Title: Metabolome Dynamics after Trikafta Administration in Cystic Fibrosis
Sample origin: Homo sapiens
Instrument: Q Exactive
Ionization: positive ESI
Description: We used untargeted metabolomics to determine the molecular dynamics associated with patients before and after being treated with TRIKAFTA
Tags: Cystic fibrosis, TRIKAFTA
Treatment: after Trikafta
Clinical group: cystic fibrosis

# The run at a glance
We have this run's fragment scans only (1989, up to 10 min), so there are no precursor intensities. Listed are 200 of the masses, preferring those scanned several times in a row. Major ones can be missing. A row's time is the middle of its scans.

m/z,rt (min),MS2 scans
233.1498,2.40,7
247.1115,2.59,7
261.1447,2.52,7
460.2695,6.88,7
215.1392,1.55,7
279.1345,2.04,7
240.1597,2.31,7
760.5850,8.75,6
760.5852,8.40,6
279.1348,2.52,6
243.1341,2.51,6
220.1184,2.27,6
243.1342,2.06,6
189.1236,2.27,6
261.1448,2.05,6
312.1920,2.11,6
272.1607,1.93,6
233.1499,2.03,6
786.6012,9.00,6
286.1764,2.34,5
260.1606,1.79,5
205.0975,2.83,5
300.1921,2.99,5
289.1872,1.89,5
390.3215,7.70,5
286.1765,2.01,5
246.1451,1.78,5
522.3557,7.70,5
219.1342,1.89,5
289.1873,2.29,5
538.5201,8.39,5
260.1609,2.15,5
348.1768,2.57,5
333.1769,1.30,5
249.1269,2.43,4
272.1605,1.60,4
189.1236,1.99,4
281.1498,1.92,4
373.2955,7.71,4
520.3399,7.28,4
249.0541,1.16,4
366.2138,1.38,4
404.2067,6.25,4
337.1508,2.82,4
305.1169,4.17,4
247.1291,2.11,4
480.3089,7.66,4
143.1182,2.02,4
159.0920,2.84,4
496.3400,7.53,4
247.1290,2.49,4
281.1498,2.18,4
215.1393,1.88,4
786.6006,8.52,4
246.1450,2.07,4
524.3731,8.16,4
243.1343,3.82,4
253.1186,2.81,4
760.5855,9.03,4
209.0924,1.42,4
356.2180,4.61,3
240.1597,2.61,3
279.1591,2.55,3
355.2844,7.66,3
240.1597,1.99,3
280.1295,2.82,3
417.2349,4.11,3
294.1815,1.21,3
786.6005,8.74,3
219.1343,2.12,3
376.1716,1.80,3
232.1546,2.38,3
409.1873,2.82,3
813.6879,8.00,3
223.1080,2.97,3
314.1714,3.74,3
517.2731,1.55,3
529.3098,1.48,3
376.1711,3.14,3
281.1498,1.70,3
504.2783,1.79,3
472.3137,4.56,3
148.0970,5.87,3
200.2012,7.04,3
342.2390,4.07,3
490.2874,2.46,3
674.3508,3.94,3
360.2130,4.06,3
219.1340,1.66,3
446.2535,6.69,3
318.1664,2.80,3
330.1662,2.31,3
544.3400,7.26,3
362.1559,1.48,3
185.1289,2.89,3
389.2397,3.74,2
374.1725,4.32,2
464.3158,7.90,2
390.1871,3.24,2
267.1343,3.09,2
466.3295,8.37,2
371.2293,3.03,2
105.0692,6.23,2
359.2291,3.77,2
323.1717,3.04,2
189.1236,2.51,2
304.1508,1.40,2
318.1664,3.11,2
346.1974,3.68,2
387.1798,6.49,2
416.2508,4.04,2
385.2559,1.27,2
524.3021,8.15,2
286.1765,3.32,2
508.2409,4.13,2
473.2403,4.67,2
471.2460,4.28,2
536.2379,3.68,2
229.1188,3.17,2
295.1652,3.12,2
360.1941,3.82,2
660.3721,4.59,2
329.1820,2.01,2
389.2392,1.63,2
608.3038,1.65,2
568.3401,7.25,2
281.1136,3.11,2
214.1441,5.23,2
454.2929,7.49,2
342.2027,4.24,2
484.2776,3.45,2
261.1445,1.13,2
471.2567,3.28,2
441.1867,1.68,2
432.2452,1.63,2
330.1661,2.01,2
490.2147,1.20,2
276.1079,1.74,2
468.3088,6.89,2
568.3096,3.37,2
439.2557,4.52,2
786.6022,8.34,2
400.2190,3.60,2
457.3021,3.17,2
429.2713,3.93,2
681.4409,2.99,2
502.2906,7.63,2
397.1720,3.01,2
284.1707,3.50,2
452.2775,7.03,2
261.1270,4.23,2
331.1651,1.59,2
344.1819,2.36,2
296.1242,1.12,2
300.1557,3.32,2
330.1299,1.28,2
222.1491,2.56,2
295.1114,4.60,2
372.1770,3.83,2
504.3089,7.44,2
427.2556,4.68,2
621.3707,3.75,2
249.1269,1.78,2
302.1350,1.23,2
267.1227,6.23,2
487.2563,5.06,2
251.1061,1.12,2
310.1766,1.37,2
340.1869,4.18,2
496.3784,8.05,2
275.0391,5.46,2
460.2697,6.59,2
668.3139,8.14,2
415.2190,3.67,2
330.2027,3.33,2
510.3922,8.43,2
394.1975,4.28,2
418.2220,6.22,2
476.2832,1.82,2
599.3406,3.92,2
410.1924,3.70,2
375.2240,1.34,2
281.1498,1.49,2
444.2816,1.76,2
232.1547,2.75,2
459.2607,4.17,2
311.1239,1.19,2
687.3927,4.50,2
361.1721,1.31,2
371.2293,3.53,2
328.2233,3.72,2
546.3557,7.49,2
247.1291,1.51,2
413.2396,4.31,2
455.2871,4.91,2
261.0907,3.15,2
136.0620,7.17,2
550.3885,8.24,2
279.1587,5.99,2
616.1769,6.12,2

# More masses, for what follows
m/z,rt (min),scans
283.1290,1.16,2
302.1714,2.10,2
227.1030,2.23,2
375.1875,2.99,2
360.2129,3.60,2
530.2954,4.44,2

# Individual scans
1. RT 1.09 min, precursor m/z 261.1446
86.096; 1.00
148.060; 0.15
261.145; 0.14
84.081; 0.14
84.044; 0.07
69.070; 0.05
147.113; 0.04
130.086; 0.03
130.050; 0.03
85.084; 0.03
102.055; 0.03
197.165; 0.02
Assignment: C11H20N2O5, [M+H]+: Leu-Glu or an isomer (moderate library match). O=C(NC(CCC(=O)O)C(=O)O)C(N)CC(C)C. Class: Organic acids and derivatives / Carboxylic acids and derivatives.
Peak formulas, by exact mass:
69.070 = C5H9+
84.044 = C4H6NO+
84.081 = C5H10N+
86.096 = C5H12N+
102.055 = C4H8NO2+
130.050 = C5H8NO3+
130.086 = C6H12NO2+
147.113 = C6H15N2O2+
148.060 = C5H10NO4+
261.145 = precursor

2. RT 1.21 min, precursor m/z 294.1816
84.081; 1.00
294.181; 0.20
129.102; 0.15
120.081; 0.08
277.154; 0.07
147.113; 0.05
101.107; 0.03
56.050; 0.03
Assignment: Tentatively Lysylphenylalanine, NCCCCC(N)C(=O)NC(Cc1ccccc1)C(=O)O or a related isomer (C15H23N3O3, [M+H]+). (p = 0.59). Likely class: Carboxylic acids and derivatives.
Peak formulas, by exact mass:
84.081 = C5H10N+
120.081 = C8H10N+
129.102 = C6H13N2O+
147.113 = C6H15N2O2+
277.154 = C15H21N2O3+ loss of NH3
294.181 = precursor

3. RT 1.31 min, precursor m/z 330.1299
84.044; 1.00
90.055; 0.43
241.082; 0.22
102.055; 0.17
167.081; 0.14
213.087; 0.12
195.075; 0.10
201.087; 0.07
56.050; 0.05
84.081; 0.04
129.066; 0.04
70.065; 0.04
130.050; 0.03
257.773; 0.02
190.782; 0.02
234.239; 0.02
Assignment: Tentatively Glu-Glu-Ala, CC(NC(=O)C(CCC(=O)O)NC(=O)C(N)CCC(=O)O)C(=O)O or a related isomer (C13H21N3O8, [M+H-H2O]+). (p = 0.51).
Candidates, with the chance of each:
Glu-Glu-Ala, CC(NC(=O)C(CCC(=O)O)NC(=O)C(N)CCC(=O)O)C(=O)O as [M+H-H2O]+ 0.33
CC(NC(=O)C(CCC(=O)O)NC(=O)C1CCC(=O)N1)C(=O)O as [M+H]+ (in silico) 0.03
other 0.64
Peak formulas, by exact mass:
56.050 = C3H6N+
70.065 = C4H8N+
84.044 = C4H6NO+
84.081 = C5H10N+
90.055 = C3H8NO2+
102.055 = C4H8NO2+
129.066 = C5H9N2O2+
167.081 = C8H11N2O2+
201.087 = C8H13N2O4+
213.087 = C9H13N2O4+
241.082 = C10H13N2O5+ loss of C3H7NO2

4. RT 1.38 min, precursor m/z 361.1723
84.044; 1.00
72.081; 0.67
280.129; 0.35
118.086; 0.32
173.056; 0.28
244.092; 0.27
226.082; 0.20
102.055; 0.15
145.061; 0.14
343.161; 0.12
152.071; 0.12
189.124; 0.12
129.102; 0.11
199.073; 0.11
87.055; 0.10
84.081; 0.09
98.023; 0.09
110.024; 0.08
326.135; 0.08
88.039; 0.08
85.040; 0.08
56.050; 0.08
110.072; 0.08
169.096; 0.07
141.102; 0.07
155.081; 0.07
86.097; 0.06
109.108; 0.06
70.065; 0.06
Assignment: Tentatively Glu-Asn-Val, CC(C)C(NC(=O)C(CC(N)=O)NC(=O)C(N)CCC(=O)O)C(=O)O or a related isomer (C14H24N4O7, [M+H]+). (p = 0.52).
Peak formulas, by exact mass:
56.050 = C3H6N+
70.065 = C4H8N+
72.081 = C4H10N+
84.044 = C4H6NO+
84.081 = C5H10N+
85.040 = C3H5N2O+
86.097 = C5H12N+
87.055 = C3H7N2O+
88.039 = C3H6NO2+
98.023 = C4H4NO2+
102.055 = C4H8NO2+
110.024 = C5H4NO2+
118.086 = C5H12NO2+
129.102 = C6H13N2O+
141.102 = C7H13N2O+
145.061 = C5H9N2O3+
152.071 = C8H10NO2+
155.081 = C7H11N2O2+
173.056 = C6H9N2O4+
189.124 = C8H17N2O3+
226.082 = C9H12N3O4+
244.092 = C9H14N3O5+
280.129 = C13H18N3O4+
326.135 = C14H20N3O6+ loss of H2O + NH3
343.161 = C14H23N4O6+ loss of H2O

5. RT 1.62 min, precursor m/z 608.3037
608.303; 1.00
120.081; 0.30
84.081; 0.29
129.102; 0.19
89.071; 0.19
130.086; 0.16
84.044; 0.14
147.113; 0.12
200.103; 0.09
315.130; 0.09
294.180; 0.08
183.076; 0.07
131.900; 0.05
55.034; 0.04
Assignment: Likely CC(N)C(=O)NC(CCC(N)=O)C(=O)NC(CC(=O)O)C(=O)NC(Cc1ccccc1)C(=O)NC(CCCCN)C(=O)O or a close isomer (C27H41N7O9, [M+H]+). (p = 0.74). Likely class: Peptidomimetics.
Peak formulas, by exact mass:
84.044 = C4H6NO+
84.081 = C5H10N+
89.071 = C3H9N2O+
120.081 = C8H10N+
129.102 = C6H13N2O+
130.086 = C6H12NO2+
147.113 = C6H15N2O2+
183.076 = C8H11N2O3+
200.103 = C8H14N3O3+
315.130 = C12H19N4O6+
608.303 = precursor

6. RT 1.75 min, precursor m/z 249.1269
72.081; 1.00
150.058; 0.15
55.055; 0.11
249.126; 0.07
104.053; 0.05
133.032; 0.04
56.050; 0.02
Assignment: [M+H]+ of C10H20N2O3S; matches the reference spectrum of CSCCC(NC(=O)C(N)C(C)C)C(=O)O. Compound class: Carboxylic acids and derivatives.
Peak formulas, by exact mass:
55.055 = C4H7+
56.050 = C3H6N+
72.081 = C4H10N+ valine immonium
104.053 = C4H10NS+
133.032 = C5H9O2S+ (piece *C(CCSC)C(=O)O)
150.058 = C5H12NO2S+ (piece *NC(CCSC)C(=O)O)
249.126 = precursor

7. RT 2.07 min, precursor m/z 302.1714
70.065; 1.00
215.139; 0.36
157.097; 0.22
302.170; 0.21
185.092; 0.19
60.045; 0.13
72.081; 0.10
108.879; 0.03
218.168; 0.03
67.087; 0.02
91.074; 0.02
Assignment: Likely Ser-Pro-Val, CC(C)C(NC(=O)C1CCCN1C(=O)C(N)CO)C(=O)O or a close isomer (C13H23N3O5, [M+H]+). (p = 0.73). Likely class: Carboxylic acids and derivatives.
Peak formulas, by exact mass:
60.045 = C2H6NO+
70.065 = C4H8N+
72.081 = C4H10N+
157.097 = C7H13N2O2+
185.092 = C8H13N2O3+
215.139 = C10H19N2O3+ loss of C3H5NO2
302.170 = precursor

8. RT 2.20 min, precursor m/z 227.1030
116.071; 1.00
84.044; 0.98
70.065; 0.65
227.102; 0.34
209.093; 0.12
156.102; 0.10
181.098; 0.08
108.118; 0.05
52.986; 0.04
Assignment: Level 2: PyroGlu-Pro | C10H14N2O4 | [M+H]+ | O=C1CCC(C(=O)N2CCCC2C(=O)O)N1. Class: Carboxylic acids and derivatives.
Peak formulas, by exact mass:
70.065 = C4H8N+ pyrrolinium (proline/pyrrolidine immonium)
84.044 = C4H6NO+ (piece *C1CCC(=O)N1)
116.071 = C5H10NO2+
181.098 = C9H13N2O2+ loss of CH2O2
209.093 = C10H13N2O3+ loss of H2O
227.102 = precursor

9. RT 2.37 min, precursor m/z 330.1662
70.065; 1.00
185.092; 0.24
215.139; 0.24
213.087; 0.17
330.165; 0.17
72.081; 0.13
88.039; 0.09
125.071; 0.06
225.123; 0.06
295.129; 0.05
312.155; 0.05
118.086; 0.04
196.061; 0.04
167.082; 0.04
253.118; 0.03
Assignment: Tentatively Asp-Pro-Val, CC(C)C(NC(=O)C1CCCN1C(=O)C(N)CC(=O)O)C(=O)O or a related isomer (C14H23N3O6, [M+H]+). (p = 0.68). Likely class: Carboxylic acids and derivatives.
Peak formulas, by exact mass:
70.065 = C4H8N+
72.081 = C4H10N+
88.039 = C3H6NO2+
118.086 = C5H12NO2+
125.071 = C6H9N2O+
185.092 = C8H13N2O3+
213.087 = C9H13N2O4+
215.139 = C10H19N2O3+
225.123 = C11H17N2O3+
295.129 = C14H19N2O5+ loss of H2O + NH3
312.155 = C14H22N3O5+ loss of H2O
330.165 = precursor

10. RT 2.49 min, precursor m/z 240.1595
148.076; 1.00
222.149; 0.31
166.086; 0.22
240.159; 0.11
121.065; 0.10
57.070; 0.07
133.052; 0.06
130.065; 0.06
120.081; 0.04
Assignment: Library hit: Salbutamol; C13H21NO3; [M+H]+; CC(C)(C)NCC(O)c1ccc(O)c(CO)c1. Compound class: Benzenoids / Benzene and substituted derivatives.
Peak formulas, by exact mass:
57.070 = C4H9+ (piece *C(C)(C)C)
120.081 = C8H10N+
121.065 = C8H9O+
130.065 = C9H8N+
166.086 = C9H12NO2+ loss of C4H10O
222.149 = C13H20NO2+ loss of H2O
240.159 = precursor

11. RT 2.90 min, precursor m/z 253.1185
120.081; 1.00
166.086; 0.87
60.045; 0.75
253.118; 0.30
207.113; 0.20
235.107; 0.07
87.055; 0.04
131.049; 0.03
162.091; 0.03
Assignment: C12H16N2O4, [M+H]+: Ser-phe or an isomer (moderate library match). O=C(O)C(Cc1ccccc1)NC(=O)C(N)CO. (Carboxylic acids and derivatives).
Peak formulas, by exact mass:
60.045 = C2H6NO+
87.055 = C3H7N2O+
120.081 = C8H10N+
131.049 = C9H7O+
162.091 = C10H12NO+ loss of C2H5NO3
166.086 = C9H12NO2+ loss of C3H5NO2
207.113 = C11H15N2O2+ loss of CH2O2
235.107 = C12H15N2O3+ loss of H2O
253.118 = precursor

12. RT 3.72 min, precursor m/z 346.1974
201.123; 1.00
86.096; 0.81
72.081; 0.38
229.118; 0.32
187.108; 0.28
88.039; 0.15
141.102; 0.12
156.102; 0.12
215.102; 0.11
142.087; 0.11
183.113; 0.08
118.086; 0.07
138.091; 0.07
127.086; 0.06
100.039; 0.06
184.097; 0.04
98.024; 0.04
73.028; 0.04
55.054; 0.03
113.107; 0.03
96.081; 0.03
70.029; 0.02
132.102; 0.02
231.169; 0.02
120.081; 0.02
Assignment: Tentatively Asp-Leu-Val, CC(C)CC(NC(=O)C(N)CC(=O)O)C(=O)NC(C(=O)O)C(C)C or a related isomer (C15H27N3O6, [M+H]+). (p = 0.52).
Candidates for C15H27N3O6 [M+H]+, with the chance of each:
Asp-Leu-Val, CC(C)CC(NC(=O)C(N)CC(=O)O)C(=O)NC(C(=O)O)C(C)C 0.08
Asp-Ile-Val, CCC(C)C(NC(=O)C(N)CC(=O)O)C(=O)NC(C(=O)O)C(C)C 0.07
other 0.85
Peak formulas, by exact mass:
72.081 = C4H10N+
86.096 = C5H12N+
88.039 = C3H6NO2+
98.024 = C4H4NO2+
100.039 = C4H6NO2+
118.086 = C5H12NO2+
127.086 = C6H11N2O+
138.091 = C8H12NO+
141.102 = C7H13N2O+
142.087 = C7H12NO2+
156.102 = C8H14NO2+
183.113 = C9H15N2O2+
184.097 = C9H14NO3+
187.108 = C8H15N2O3+
201.123 = C9H17N2O3+
215.102 = C9H15N2O4+
229.118 = C10H17N2O4+

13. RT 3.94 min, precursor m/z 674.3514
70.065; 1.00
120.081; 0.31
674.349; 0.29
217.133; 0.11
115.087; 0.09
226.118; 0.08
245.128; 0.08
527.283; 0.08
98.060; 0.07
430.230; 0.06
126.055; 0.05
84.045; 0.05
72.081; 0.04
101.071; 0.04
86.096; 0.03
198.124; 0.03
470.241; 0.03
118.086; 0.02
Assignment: Tentatively CC(C)C(NC(=O)C(CO)NC(=O)C(CCC(N)=O)NC(=O)C1CCCN1C(=O)C1CCCN1C(=O)C(N)Cc1ccccc1)C(=O)O or a related isomer (C32H47N7O9, [M+H]+). (p = 0.70). Likely class: Polypeptides.
Peak formulas, by exact mass:
70.065 = C4H8N+
72.081 = C4H10N+
84.045 = C4H6NO+
98.060 = C5H8NO+
101.071 = C4H9N2O+
115.087 = C5H11N2O+
120.081 = C8H10N+
126.055 = C6H8NO2+
217.133 = C13H17N2O+
226.118 = C10H16N3O3+
245.128 = C14H17N2O2+
430.230 = C18H32N5O7+
527.283 = C23H39N6O8+
674.349 = precursor

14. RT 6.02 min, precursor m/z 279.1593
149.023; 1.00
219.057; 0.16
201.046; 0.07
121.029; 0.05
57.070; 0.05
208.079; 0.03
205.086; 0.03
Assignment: Likely Dibutyl phthalate, CCCCOC(=O)c1ccccc1C(=O)OCCCC or a close isomer (C16H22O4, [M+H]+). (p = 0.82). Likely class: Benzene and substituted derivatives.
Peak formulas, by exact mass:
57.070 = C4H9+
121.029 = C7H5O2+
149.023 = C8H5O3+

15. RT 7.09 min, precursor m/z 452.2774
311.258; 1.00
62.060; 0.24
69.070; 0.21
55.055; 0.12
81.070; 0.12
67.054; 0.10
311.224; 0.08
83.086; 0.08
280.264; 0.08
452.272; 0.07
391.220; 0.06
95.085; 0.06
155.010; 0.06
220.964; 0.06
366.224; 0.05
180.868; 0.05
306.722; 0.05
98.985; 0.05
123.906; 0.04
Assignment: LPE 16:1, C21H42NO7P, [M+H]+; lysophosphatidylethanolamine by its class-specific fragments. Double-bond position and branching are not determined.
Peak formulas, by exact mass:
55.055 = C4H7+
62.060 = C2H8NO+
67.054 = C5H7+
69.070 = C5H9+
81.070 = C6H9+
83.086 = C6H11+
95.085 = C7H11+
98.985 = H4O4P+
155.010 = C3H8O5P+
280.264 = C18H34NO+
311.258 = C19H35O3+

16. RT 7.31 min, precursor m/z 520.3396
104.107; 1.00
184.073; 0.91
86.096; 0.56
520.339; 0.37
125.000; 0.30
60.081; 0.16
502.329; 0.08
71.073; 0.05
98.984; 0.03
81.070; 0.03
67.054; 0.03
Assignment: Level 3: LPC 18:2 | C26H50NO7P | [M+H]+.
Peak formulas, by exact mass:
60.081 = C3H10N+
86.096 = C5H12N+
104.107 = C5H14NO+
125.000 = C2H6O4P+
184.073 = C5H15NO4P+
502.329 = C26H49NO6P+ loss of H2O
520.339 = precursor

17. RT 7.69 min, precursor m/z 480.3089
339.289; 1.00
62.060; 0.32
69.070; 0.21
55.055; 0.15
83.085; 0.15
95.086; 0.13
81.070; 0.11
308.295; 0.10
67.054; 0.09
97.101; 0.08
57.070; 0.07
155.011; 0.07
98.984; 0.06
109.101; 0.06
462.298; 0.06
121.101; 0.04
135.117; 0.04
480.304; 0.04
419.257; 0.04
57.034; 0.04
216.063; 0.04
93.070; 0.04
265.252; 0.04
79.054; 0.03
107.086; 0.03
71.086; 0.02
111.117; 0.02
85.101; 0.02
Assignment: Fragments are those of a lysophosphatidylethanolamine. Mass fits LPE 18:1, C23H46NO7P, as [M+H]+.
Peak formulas, by exact mass:
55.055 = C4H7+
57.070 = C4H9+
62.060 = C2H8NO+
67.054 = C5H7+
69.070 = C5H9+
81.070 = C6H9+
83.085 = C6H11+
95.086 = C7H11+
97.101 = C7H13+
98.984 = H4O4P+
109.101 = C8H13+
121.101 = C9H13+
135.117 = C10H15+
155.011 = C3H8O5P+
308.295 = C20H38NO+
339.289 = C21H39O3+
419.257 = C21H40O6P+ loss of C2H7NO
462.298 = C23H45NO6P+ loss of H2O
480.304 = precursor

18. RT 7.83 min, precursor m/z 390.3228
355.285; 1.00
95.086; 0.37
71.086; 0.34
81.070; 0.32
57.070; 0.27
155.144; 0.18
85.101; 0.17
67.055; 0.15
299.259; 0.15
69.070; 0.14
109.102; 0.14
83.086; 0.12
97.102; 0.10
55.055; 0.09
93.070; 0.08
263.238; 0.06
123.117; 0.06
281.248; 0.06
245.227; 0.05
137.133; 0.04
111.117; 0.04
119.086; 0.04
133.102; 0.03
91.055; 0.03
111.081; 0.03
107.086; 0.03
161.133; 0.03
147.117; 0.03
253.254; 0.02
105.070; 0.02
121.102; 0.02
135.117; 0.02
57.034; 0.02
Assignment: Tentatively the lipid MG 18:1;O (C21H40O5, [M+NH4]+). (p = 0.69).
Peak formulas, by exact mass:
55.055 = C4H7+
57.070 = C4H9+
67.055 = C5H7+
69.070 = C5H9+
71.086 = C5H11+
81.070 = C6H9+
83.086 = C6H11+
85.101 = C6H13+
93.070 = C7H9+
95.086 = C7H11+
97.102 = C7H13+
109.102 = C8H13+
123.117 = C9H15+
137.133 = C10H17+
155.144 = C10H19O+
245.227 = C18H29+
281.248 = C18H33O2+
299.259 = C18H35O3+ loss of C3H9NO2
355.285 = C21H39O4+ loss of H2O + NH3

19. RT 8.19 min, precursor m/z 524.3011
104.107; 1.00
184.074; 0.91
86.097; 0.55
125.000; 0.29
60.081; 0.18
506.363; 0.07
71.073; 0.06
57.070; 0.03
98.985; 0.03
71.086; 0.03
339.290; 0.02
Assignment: Tentatively the lipid PC 16:1;O (C24H46NO9P, [M+H]+). (p = 0.69).
Peak formulas, by exact mass:
60.081 = C3H10N+
86.097 = C5H12N+
104.107 = C5H14NO+
125.000 = C2H6O4P+
184.074 = C5H15NO4P+

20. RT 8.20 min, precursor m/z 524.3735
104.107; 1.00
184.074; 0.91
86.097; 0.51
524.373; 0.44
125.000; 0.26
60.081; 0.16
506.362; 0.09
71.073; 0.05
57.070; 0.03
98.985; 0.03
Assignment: LPC 18:0, C26H54NO7P, [M+H]+; lysophosphatidylcholine by its class-specific fragments. Branching and the place of the chain on the backbone are not determined.
Peak formulas, by exact mass:
60.081 = C3H10N+
86.097 = C5H12N+
104.107 = C5H14NO+
125.000 = C2H6O4P+
184.074 = C5H15NO4P+
506.362 = C26H53NO6P+ loss of H2O
524.373 = precursor

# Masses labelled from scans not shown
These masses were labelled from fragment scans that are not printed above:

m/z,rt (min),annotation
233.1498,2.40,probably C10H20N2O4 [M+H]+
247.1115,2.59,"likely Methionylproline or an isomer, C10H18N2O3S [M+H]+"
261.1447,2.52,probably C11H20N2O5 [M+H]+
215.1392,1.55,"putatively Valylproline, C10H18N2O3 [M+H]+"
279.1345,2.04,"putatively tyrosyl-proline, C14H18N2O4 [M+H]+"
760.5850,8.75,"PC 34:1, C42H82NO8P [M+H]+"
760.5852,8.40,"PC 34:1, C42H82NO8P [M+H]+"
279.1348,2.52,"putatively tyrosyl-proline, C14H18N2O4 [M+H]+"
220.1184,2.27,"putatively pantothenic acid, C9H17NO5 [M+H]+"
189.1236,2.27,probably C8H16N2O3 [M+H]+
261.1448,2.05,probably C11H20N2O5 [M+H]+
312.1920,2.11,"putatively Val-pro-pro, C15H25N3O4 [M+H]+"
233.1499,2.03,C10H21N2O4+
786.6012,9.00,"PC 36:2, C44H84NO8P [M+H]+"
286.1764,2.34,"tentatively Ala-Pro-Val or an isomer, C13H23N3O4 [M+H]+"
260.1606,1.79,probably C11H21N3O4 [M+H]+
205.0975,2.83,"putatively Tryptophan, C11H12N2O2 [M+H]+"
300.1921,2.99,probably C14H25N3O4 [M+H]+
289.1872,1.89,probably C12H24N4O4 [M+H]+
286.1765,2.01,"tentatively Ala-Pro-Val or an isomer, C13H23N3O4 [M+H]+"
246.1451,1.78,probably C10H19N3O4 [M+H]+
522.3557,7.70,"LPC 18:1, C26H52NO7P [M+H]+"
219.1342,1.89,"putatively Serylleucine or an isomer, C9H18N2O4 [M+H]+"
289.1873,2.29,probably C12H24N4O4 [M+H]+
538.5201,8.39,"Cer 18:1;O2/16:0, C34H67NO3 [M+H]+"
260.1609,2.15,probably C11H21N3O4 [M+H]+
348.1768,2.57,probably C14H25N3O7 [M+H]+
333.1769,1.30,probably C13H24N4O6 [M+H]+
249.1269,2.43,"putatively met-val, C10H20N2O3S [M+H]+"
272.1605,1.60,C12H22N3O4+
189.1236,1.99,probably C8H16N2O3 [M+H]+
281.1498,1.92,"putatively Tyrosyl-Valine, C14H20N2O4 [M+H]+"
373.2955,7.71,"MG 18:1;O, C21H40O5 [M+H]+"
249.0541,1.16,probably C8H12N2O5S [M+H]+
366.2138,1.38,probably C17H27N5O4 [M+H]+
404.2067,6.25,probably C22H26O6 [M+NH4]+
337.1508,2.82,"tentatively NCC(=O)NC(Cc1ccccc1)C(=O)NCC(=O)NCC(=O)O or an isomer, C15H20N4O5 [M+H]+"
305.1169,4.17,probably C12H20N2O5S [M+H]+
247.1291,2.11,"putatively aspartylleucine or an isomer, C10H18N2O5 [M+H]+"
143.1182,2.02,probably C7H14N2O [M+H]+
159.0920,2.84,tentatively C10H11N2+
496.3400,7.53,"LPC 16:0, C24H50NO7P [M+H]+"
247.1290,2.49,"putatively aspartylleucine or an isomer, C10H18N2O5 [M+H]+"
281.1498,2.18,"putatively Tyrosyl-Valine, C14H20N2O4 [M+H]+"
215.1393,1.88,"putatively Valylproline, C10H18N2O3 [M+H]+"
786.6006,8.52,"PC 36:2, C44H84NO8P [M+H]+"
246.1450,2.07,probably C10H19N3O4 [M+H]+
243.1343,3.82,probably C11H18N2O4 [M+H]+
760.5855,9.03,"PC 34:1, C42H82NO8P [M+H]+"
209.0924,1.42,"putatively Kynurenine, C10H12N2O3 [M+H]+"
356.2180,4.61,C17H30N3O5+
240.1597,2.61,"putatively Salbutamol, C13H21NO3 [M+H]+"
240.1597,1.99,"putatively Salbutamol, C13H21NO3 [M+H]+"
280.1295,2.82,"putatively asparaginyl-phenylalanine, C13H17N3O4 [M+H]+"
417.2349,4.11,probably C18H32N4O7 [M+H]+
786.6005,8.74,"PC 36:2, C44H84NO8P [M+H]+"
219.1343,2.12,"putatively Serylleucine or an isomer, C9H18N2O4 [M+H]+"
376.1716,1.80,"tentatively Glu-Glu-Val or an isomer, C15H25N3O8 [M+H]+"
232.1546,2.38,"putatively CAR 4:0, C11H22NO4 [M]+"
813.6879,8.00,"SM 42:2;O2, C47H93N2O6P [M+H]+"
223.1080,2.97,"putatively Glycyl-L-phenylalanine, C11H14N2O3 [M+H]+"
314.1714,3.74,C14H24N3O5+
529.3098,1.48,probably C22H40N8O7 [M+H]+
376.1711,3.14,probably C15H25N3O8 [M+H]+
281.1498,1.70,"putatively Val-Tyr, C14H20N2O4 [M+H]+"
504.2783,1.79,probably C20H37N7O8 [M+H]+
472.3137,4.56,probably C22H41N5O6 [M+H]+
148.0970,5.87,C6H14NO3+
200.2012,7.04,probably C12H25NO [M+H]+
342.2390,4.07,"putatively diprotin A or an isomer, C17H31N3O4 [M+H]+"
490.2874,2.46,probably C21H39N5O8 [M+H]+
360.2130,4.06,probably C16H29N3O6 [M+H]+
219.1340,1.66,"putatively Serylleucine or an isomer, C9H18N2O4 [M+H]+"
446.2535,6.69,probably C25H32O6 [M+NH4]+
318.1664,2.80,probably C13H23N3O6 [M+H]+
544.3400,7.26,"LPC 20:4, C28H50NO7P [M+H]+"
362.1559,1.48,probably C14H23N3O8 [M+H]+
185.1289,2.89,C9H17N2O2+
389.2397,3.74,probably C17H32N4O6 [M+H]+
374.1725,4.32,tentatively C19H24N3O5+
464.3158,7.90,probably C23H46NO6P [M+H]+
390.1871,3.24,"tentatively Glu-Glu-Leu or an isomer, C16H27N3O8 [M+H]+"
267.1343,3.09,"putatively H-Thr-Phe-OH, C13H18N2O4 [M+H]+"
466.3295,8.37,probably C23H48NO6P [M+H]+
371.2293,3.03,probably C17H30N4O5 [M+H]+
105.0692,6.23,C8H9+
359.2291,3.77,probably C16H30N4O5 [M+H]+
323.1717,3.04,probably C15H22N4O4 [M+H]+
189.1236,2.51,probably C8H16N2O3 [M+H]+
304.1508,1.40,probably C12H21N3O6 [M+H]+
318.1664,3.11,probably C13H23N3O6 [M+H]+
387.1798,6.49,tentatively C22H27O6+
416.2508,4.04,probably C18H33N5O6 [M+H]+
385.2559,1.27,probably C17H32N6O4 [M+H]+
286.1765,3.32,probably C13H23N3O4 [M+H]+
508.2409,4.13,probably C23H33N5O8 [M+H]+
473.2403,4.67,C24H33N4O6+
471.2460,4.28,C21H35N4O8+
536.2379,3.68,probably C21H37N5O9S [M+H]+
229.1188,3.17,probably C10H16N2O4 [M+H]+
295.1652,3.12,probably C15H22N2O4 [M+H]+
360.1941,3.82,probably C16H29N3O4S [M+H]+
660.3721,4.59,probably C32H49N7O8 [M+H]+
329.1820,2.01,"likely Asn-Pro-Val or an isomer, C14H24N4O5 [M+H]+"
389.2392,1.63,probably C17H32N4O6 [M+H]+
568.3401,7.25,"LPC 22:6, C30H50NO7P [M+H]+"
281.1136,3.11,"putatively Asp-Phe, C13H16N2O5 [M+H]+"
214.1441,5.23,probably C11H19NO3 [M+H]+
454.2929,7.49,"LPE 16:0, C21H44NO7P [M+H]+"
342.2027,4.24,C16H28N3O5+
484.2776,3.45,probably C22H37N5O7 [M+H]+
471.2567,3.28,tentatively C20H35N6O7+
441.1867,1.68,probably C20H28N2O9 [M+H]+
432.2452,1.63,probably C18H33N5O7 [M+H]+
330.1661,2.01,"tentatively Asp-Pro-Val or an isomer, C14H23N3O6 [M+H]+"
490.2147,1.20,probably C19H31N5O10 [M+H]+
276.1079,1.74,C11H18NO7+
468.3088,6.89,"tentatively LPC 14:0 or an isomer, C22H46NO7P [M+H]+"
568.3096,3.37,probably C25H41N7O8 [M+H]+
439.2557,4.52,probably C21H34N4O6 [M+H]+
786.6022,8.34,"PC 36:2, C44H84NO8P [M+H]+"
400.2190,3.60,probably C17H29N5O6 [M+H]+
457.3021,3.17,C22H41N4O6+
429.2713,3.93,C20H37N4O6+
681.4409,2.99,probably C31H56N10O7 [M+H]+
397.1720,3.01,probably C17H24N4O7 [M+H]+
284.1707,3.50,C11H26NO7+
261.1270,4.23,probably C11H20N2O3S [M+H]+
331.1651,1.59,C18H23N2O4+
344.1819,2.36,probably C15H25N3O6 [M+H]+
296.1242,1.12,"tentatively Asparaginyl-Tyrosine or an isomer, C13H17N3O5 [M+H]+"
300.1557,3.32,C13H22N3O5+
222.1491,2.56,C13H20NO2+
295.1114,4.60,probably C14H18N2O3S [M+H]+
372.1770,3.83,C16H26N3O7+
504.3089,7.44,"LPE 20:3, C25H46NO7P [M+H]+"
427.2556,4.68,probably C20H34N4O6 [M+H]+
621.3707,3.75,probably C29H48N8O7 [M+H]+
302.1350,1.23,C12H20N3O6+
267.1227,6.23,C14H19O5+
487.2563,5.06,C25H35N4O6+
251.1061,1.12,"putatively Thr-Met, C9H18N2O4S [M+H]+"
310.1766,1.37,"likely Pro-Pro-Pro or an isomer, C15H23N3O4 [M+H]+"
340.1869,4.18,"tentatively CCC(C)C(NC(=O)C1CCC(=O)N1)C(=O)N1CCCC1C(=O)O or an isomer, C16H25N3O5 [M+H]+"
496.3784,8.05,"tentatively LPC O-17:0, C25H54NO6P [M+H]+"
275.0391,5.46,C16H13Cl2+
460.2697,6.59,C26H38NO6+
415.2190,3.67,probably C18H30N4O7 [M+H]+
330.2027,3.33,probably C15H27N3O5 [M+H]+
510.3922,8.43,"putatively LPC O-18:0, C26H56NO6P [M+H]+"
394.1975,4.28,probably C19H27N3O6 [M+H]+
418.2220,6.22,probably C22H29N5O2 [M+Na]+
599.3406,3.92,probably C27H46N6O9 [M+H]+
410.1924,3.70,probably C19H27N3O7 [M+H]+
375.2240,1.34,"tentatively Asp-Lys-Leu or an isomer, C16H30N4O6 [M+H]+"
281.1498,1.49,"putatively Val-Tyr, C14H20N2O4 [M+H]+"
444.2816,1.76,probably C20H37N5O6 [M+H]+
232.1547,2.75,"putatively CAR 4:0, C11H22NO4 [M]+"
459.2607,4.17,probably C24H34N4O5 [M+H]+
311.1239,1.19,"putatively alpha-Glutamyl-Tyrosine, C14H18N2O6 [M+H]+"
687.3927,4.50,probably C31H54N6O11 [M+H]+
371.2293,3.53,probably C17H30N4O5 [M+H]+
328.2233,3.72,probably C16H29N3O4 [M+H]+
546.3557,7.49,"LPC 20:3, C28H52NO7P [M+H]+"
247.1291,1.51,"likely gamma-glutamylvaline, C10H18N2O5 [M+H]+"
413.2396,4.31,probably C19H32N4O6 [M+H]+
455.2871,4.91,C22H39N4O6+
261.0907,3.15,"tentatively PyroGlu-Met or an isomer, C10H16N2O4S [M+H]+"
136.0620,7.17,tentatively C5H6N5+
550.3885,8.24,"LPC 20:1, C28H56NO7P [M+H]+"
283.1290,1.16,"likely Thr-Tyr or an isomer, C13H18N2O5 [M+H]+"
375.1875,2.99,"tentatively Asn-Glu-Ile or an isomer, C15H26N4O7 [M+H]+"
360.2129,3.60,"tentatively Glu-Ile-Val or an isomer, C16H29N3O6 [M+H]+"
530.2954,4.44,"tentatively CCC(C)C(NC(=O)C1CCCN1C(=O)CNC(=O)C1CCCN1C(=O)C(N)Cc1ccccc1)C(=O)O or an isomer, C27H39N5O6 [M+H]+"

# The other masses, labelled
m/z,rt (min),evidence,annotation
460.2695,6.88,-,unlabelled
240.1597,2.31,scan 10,"putatively Salbutamol, C13H21NO3 [M+H]+"
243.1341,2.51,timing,probably [M+H-H2O]+ of the molecule that gives 261.1447 (C11H20N2O5)
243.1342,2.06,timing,probably [M+H-H2O]+ of the molecule that gives 261.1448 (C11H20N2O5)
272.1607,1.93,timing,probably [M+H-NH3]+ of the molecule that gives 289.1872 (C12H24N4O4)
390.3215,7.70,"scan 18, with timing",probably [M+NH4]+ of the molecule that gives 373.2955 (MG 18:1;O)
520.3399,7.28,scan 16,"LPC 18:2, C26H50NO7P [M+H]+"
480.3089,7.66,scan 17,"LPE 18:1, C23H46NO7P [M+H]+"
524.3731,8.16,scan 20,"LPC 18:0, C26H54NO7P [M+H]+"
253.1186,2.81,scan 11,"tentatively Ser-phe or an isomer, C12H16N2O4 [M+H]+"
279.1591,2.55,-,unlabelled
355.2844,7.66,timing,probably [M+H-H2O]+ of the molecule that gives 373.2955 (MG 18:1;O)
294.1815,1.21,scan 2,"tentatively Lysylphenylalanine or an isomer, C15H23N3O3 [M+H]+"
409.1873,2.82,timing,probably [2M+H]+ of the molecule that gives 205.0975 (putatively Tryptophan)
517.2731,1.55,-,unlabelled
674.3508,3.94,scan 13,"tentatively CC(C)C(NC(=O)C(CO)NC(=O)C(CCC(N)=O)NC(=O)C1CCCN1C(=O)C1CCCN1C(=O)C(N)Cc1ccccc1)C(=O)O or an isomer, C32H47N7O9 [M+H]+"
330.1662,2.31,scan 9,"tentatively Asp-Pro-Val or an isomer, C14H23N3O6 [M+H]+"
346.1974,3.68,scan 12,"tentatively Asp-Leu-Val or an isomer, C15H27N3O6 [M+H]+"
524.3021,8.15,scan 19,"tentatively PC 16:1;O, C24H46NO9P [M+H]+"
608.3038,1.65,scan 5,"likely CC(N)C(=O)NC(CCC(N)=O)C(=O)NC(CC(=O)O)C(=O)NC(Cc1ccccc1)C(=O)NC(CCCCN)C(=O)O or an isomer, C27H41N7O9 [M+H]+"
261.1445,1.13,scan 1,"tentatively Leu-Glu or an isomer, C11H20N2O5 [M+H]+"
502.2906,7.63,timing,probably [M+Na]+ of the molecule that gives 480.3089 (LPE 18:1)
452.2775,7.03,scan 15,"LPE 16:1, C21H42NO7P [M+H]+"
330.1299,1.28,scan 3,"tentatively Glu-Glu-Ala or an isomer, C13H21N3O8 [M+H-H2O]+"
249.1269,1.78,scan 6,"putatively CSCCC(NC(=O)C(N)C(C)C)C(=O)O, C10H20N2O3S [M+H]+"
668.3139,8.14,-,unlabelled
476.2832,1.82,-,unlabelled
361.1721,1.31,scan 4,"tentatively Glu-Asn-Val or an isomer, C14H24N4O7 [M+H]+"
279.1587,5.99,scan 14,"likely Dibutyl phthalate or an isomer, C16H22O4 [M+H]+, usually a lab contaminant"
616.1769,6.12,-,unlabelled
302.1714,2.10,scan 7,"likely Ser-Pro-Val or an isomer, C13H23N3O5 [M+H]+"
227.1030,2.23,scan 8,"putatively PyroGlu-Pro, C10H14N2O4 [M+H]+"

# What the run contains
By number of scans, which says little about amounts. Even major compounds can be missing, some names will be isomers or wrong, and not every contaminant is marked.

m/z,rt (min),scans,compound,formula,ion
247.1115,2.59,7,likely Methionylproline or an isomer,C10H18N2O3S,[M+H]+
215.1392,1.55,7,putatively Valylproline,C10H18N2O3,[M+H]+
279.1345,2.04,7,putatively tyrosyl-proline,C14H18N2O4,[M+H]+
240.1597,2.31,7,putatively Salbutamol,C13H21NO3,[M+H]+
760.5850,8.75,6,PC 34:1,C42H82NO8P,[M+H]+
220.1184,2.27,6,putatively pantothenic acid,C9H17NO5,[M+H]+
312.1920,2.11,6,putatively Val-pro-pro,C15H25N3O4,[M+H]+
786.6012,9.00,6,PC 36:2,C44H84NO8P,[M+H]+
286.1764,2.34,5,tentatively Ala-Pro-Val or an isomer,C13H23N3O4,[M+H]+
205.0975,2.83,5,putatively Tryptophan,C11H12N2O2,[M+H]+
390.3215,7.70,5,MG 18:1;O,C21H40O5,probably [M+NH4]+
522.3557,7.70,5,LPC 18:1,C26H52NO7P,[M+H]+
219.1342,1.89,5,putatively Serylleucine or an isomer,C9H18N2O4,[M+H]+
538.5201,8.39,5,Cer 18:1;O2/16:0,C34H67NO3,[M+H]+
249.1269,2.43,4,putatively met-val,C10H20N2O3S,[M+H]+
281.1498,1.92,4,putatively Tyrosyl-Valine,C14H20N2O4,[M+H]+
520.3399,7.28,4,LPC 18:2,C26H50NO7P,[M+H]+
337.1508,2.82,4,tentatively NCC(=O)NC(Cc1ccccc1)C(=O)NCC(=O)NCC(=O)O or an isomer,C15H20N4O5,[M+H]+
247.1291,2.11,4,putatively aspartylleucine or an isomer,C10H18N2O5,[M+H]+
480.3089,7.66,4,LPE 18:1,C23H46NO7P,[M+H]+
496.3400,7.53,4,LPC 16:0,C24H50NO7P,[M+H]+
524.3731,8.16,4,LPC 18:0,C26H54NO7P,[M+H]+
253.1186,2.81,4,tentatively Ser-phe or an isomer,C12H16N2O4,[M+H]+
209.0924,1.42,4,putatively Kynurenine,C10H12N2O3,[M+H]+
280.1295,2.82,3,putatively asparaginyl-phenylalanine,C13H17N3O4,[M+H]+
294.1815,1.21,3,tentatively Lysylphenylalanine or an isomer,C15H23N3O3,[M+H]+
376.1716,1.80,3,tentatively Glu-Glu-Val or an isomer,C15H25N3O8,[M+H]+
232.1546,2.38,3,putatively CAR 4:0,C11H22NO4,[M]+
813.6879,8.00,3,SM 42:2;O2,C47H93N2O6P,[M+H]+
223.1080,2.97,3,putatively Glycyl-L-phenylalanine,C11H14N2O3,[M+H]+
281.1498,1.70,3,putatively Val-Tyr,C14H20N2O4,[M+H]+
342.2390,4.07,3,putatively diprotin A or an isomer,C17H31N3O4,[M+H]+
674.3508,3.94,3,tentatively CC(C)C(NC(=O)C(CO)NC(=O)C(CCC(N)=O)NC(=O)C1CCCN1C(=O)C1CCCN1C(=O)C(N)Cc1ccccc1)C(=O)O or an isomer,C32H47N7O9,[M+H]+
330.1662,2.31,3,tentatively Asp-Pro-Val or an isomer,C14H23N3O6,[M+H]+
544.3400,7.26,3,LPC 20:4,C28H50NO7P,[M+H]+
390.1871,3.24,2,tentatively Glu-Glu-Leu or an isomer,C16H27N3O8,[M+H]+
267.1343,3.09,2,putatively H-Thr-Phe-OH,C13H18N2O4,[M+H]+
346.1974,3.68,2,tentatively Asp-Leu-Val or an isomer,C15H27N3O6,[M+H]+
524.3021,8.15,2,tentatively PC 16:1;O,C24H46NO9P,[M+H]+
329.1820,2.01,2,likely Asn-Pro-Val or an isomer,C14H24N4O5,[M+H]+
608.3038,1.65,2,likely CC(N)C(=O)NC(CCC(N)=O)C(=O)NC(CC(=O)O)C(=O)NC(Cc1ccccc1)C(=O)NC(CCCCN)C(=O)O or an isomer,C27H41N7O9,[M+H]+
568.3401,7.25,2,LPC 22:6,C30H50NO7P,[M+H]+
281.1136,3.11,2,putatively Asp-Phe,C13H16N2O5,[M+H]+
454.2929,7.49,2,LPE 16:0,C21H44NO7P,[M+H]+
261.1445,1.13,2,tentatively Leu-Glu or an isomer,C11H20N2O5,[M+H]+
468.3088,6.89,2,tentatively LPC 14:0 or an isomer,C22H46NO7P,[M+H]+
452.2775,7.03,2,LPE 16:1,C21H42NO7P,[M+H]+
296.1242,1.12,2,tentatively Asparaginyl-Tyrosine or an isomer,C13H17N3O5,[M+H]+
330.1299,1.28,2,tentatively Glu-Glu-Ala or an isomer,C13H21N3O8,[M+H-H2O]+
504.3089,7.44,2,LPE 20:3,C25H46NO7P,[M+H]+
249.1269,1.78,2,putatively CSCCC(NC(=O)C(N)C(C)C)C(=O)O,C10H20N2O3S,[M+H]+
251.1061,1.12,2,putatively Thr-Met,C9H18N2O4S,[M+H]+
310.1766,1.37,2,likely Pro-Pro-Pro or an isomer,C15H23N3O4,[M+H]+
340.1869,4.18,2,tentatively CCC(C)C(NC(=O)C1CCC(=O)N1)C(=O)N1CCCC1C(=O)O or an isomer,C16H25N3O5,[M+H]+
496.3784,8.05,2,tentatively LPC O-17:0,C25H54NO6P,[M+H]+
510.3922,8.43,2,putatively LPC O-18:0,C26H56NO6P,[M+H]+
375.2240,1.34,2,tentatively Asp-Lys-Leu or an isomer,C16H30N4O6,[M+H]+
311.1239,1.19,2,putatively alpha-Glutamyl-Tyrosine,C14H18N2O6,[M+H]+
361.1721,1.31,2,tentatively Glu-Asn-Val or an isomer,C14H24N4O7,[M+H]+
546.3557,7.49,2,LPC 20:3,C28H52NO7P,[M+H]+
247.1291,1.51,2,likely gamma-glutamylvaline,C10H18N2O5,[M+H]+
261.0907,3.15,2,tentatively PyroGlu-Met or an isomer,C10H16N2O4S,[M+H]+
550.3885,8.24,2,LPC 20:1,C28H56NO7P,[M+H]+
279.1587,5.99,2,"likely Dibutyl phthalate or an isomer, usually a lab contaminant",C16H22O4,[M+H]+
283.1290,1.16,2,likely Thr-Tyr or an isomer,C13H18N2O5,[M+H]+
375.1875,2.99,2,tentatively Asn-Glu-Ile or an isomer,C15H26N4O7,[M+H]+
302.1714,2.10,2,likely Ser-Pro-Val or an isomer,C13H23N3O5,[M+H]+
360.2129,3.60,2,tentatively Glu-Ile-Val or an isomer,C16H29N3O6,[M+H]+
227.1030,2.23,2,putatively PyroGlu-Pro,C10H14N2O4,[M+H]+
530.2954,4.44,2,tentatively CCC(C)C(NC(=O)C1CCCN1C(=O)CNC(=O)C1CCCN1C(=O)C(N)Cc1ccccc1)C(=O)O or an isomer,C27H39N5O6,[M+H]+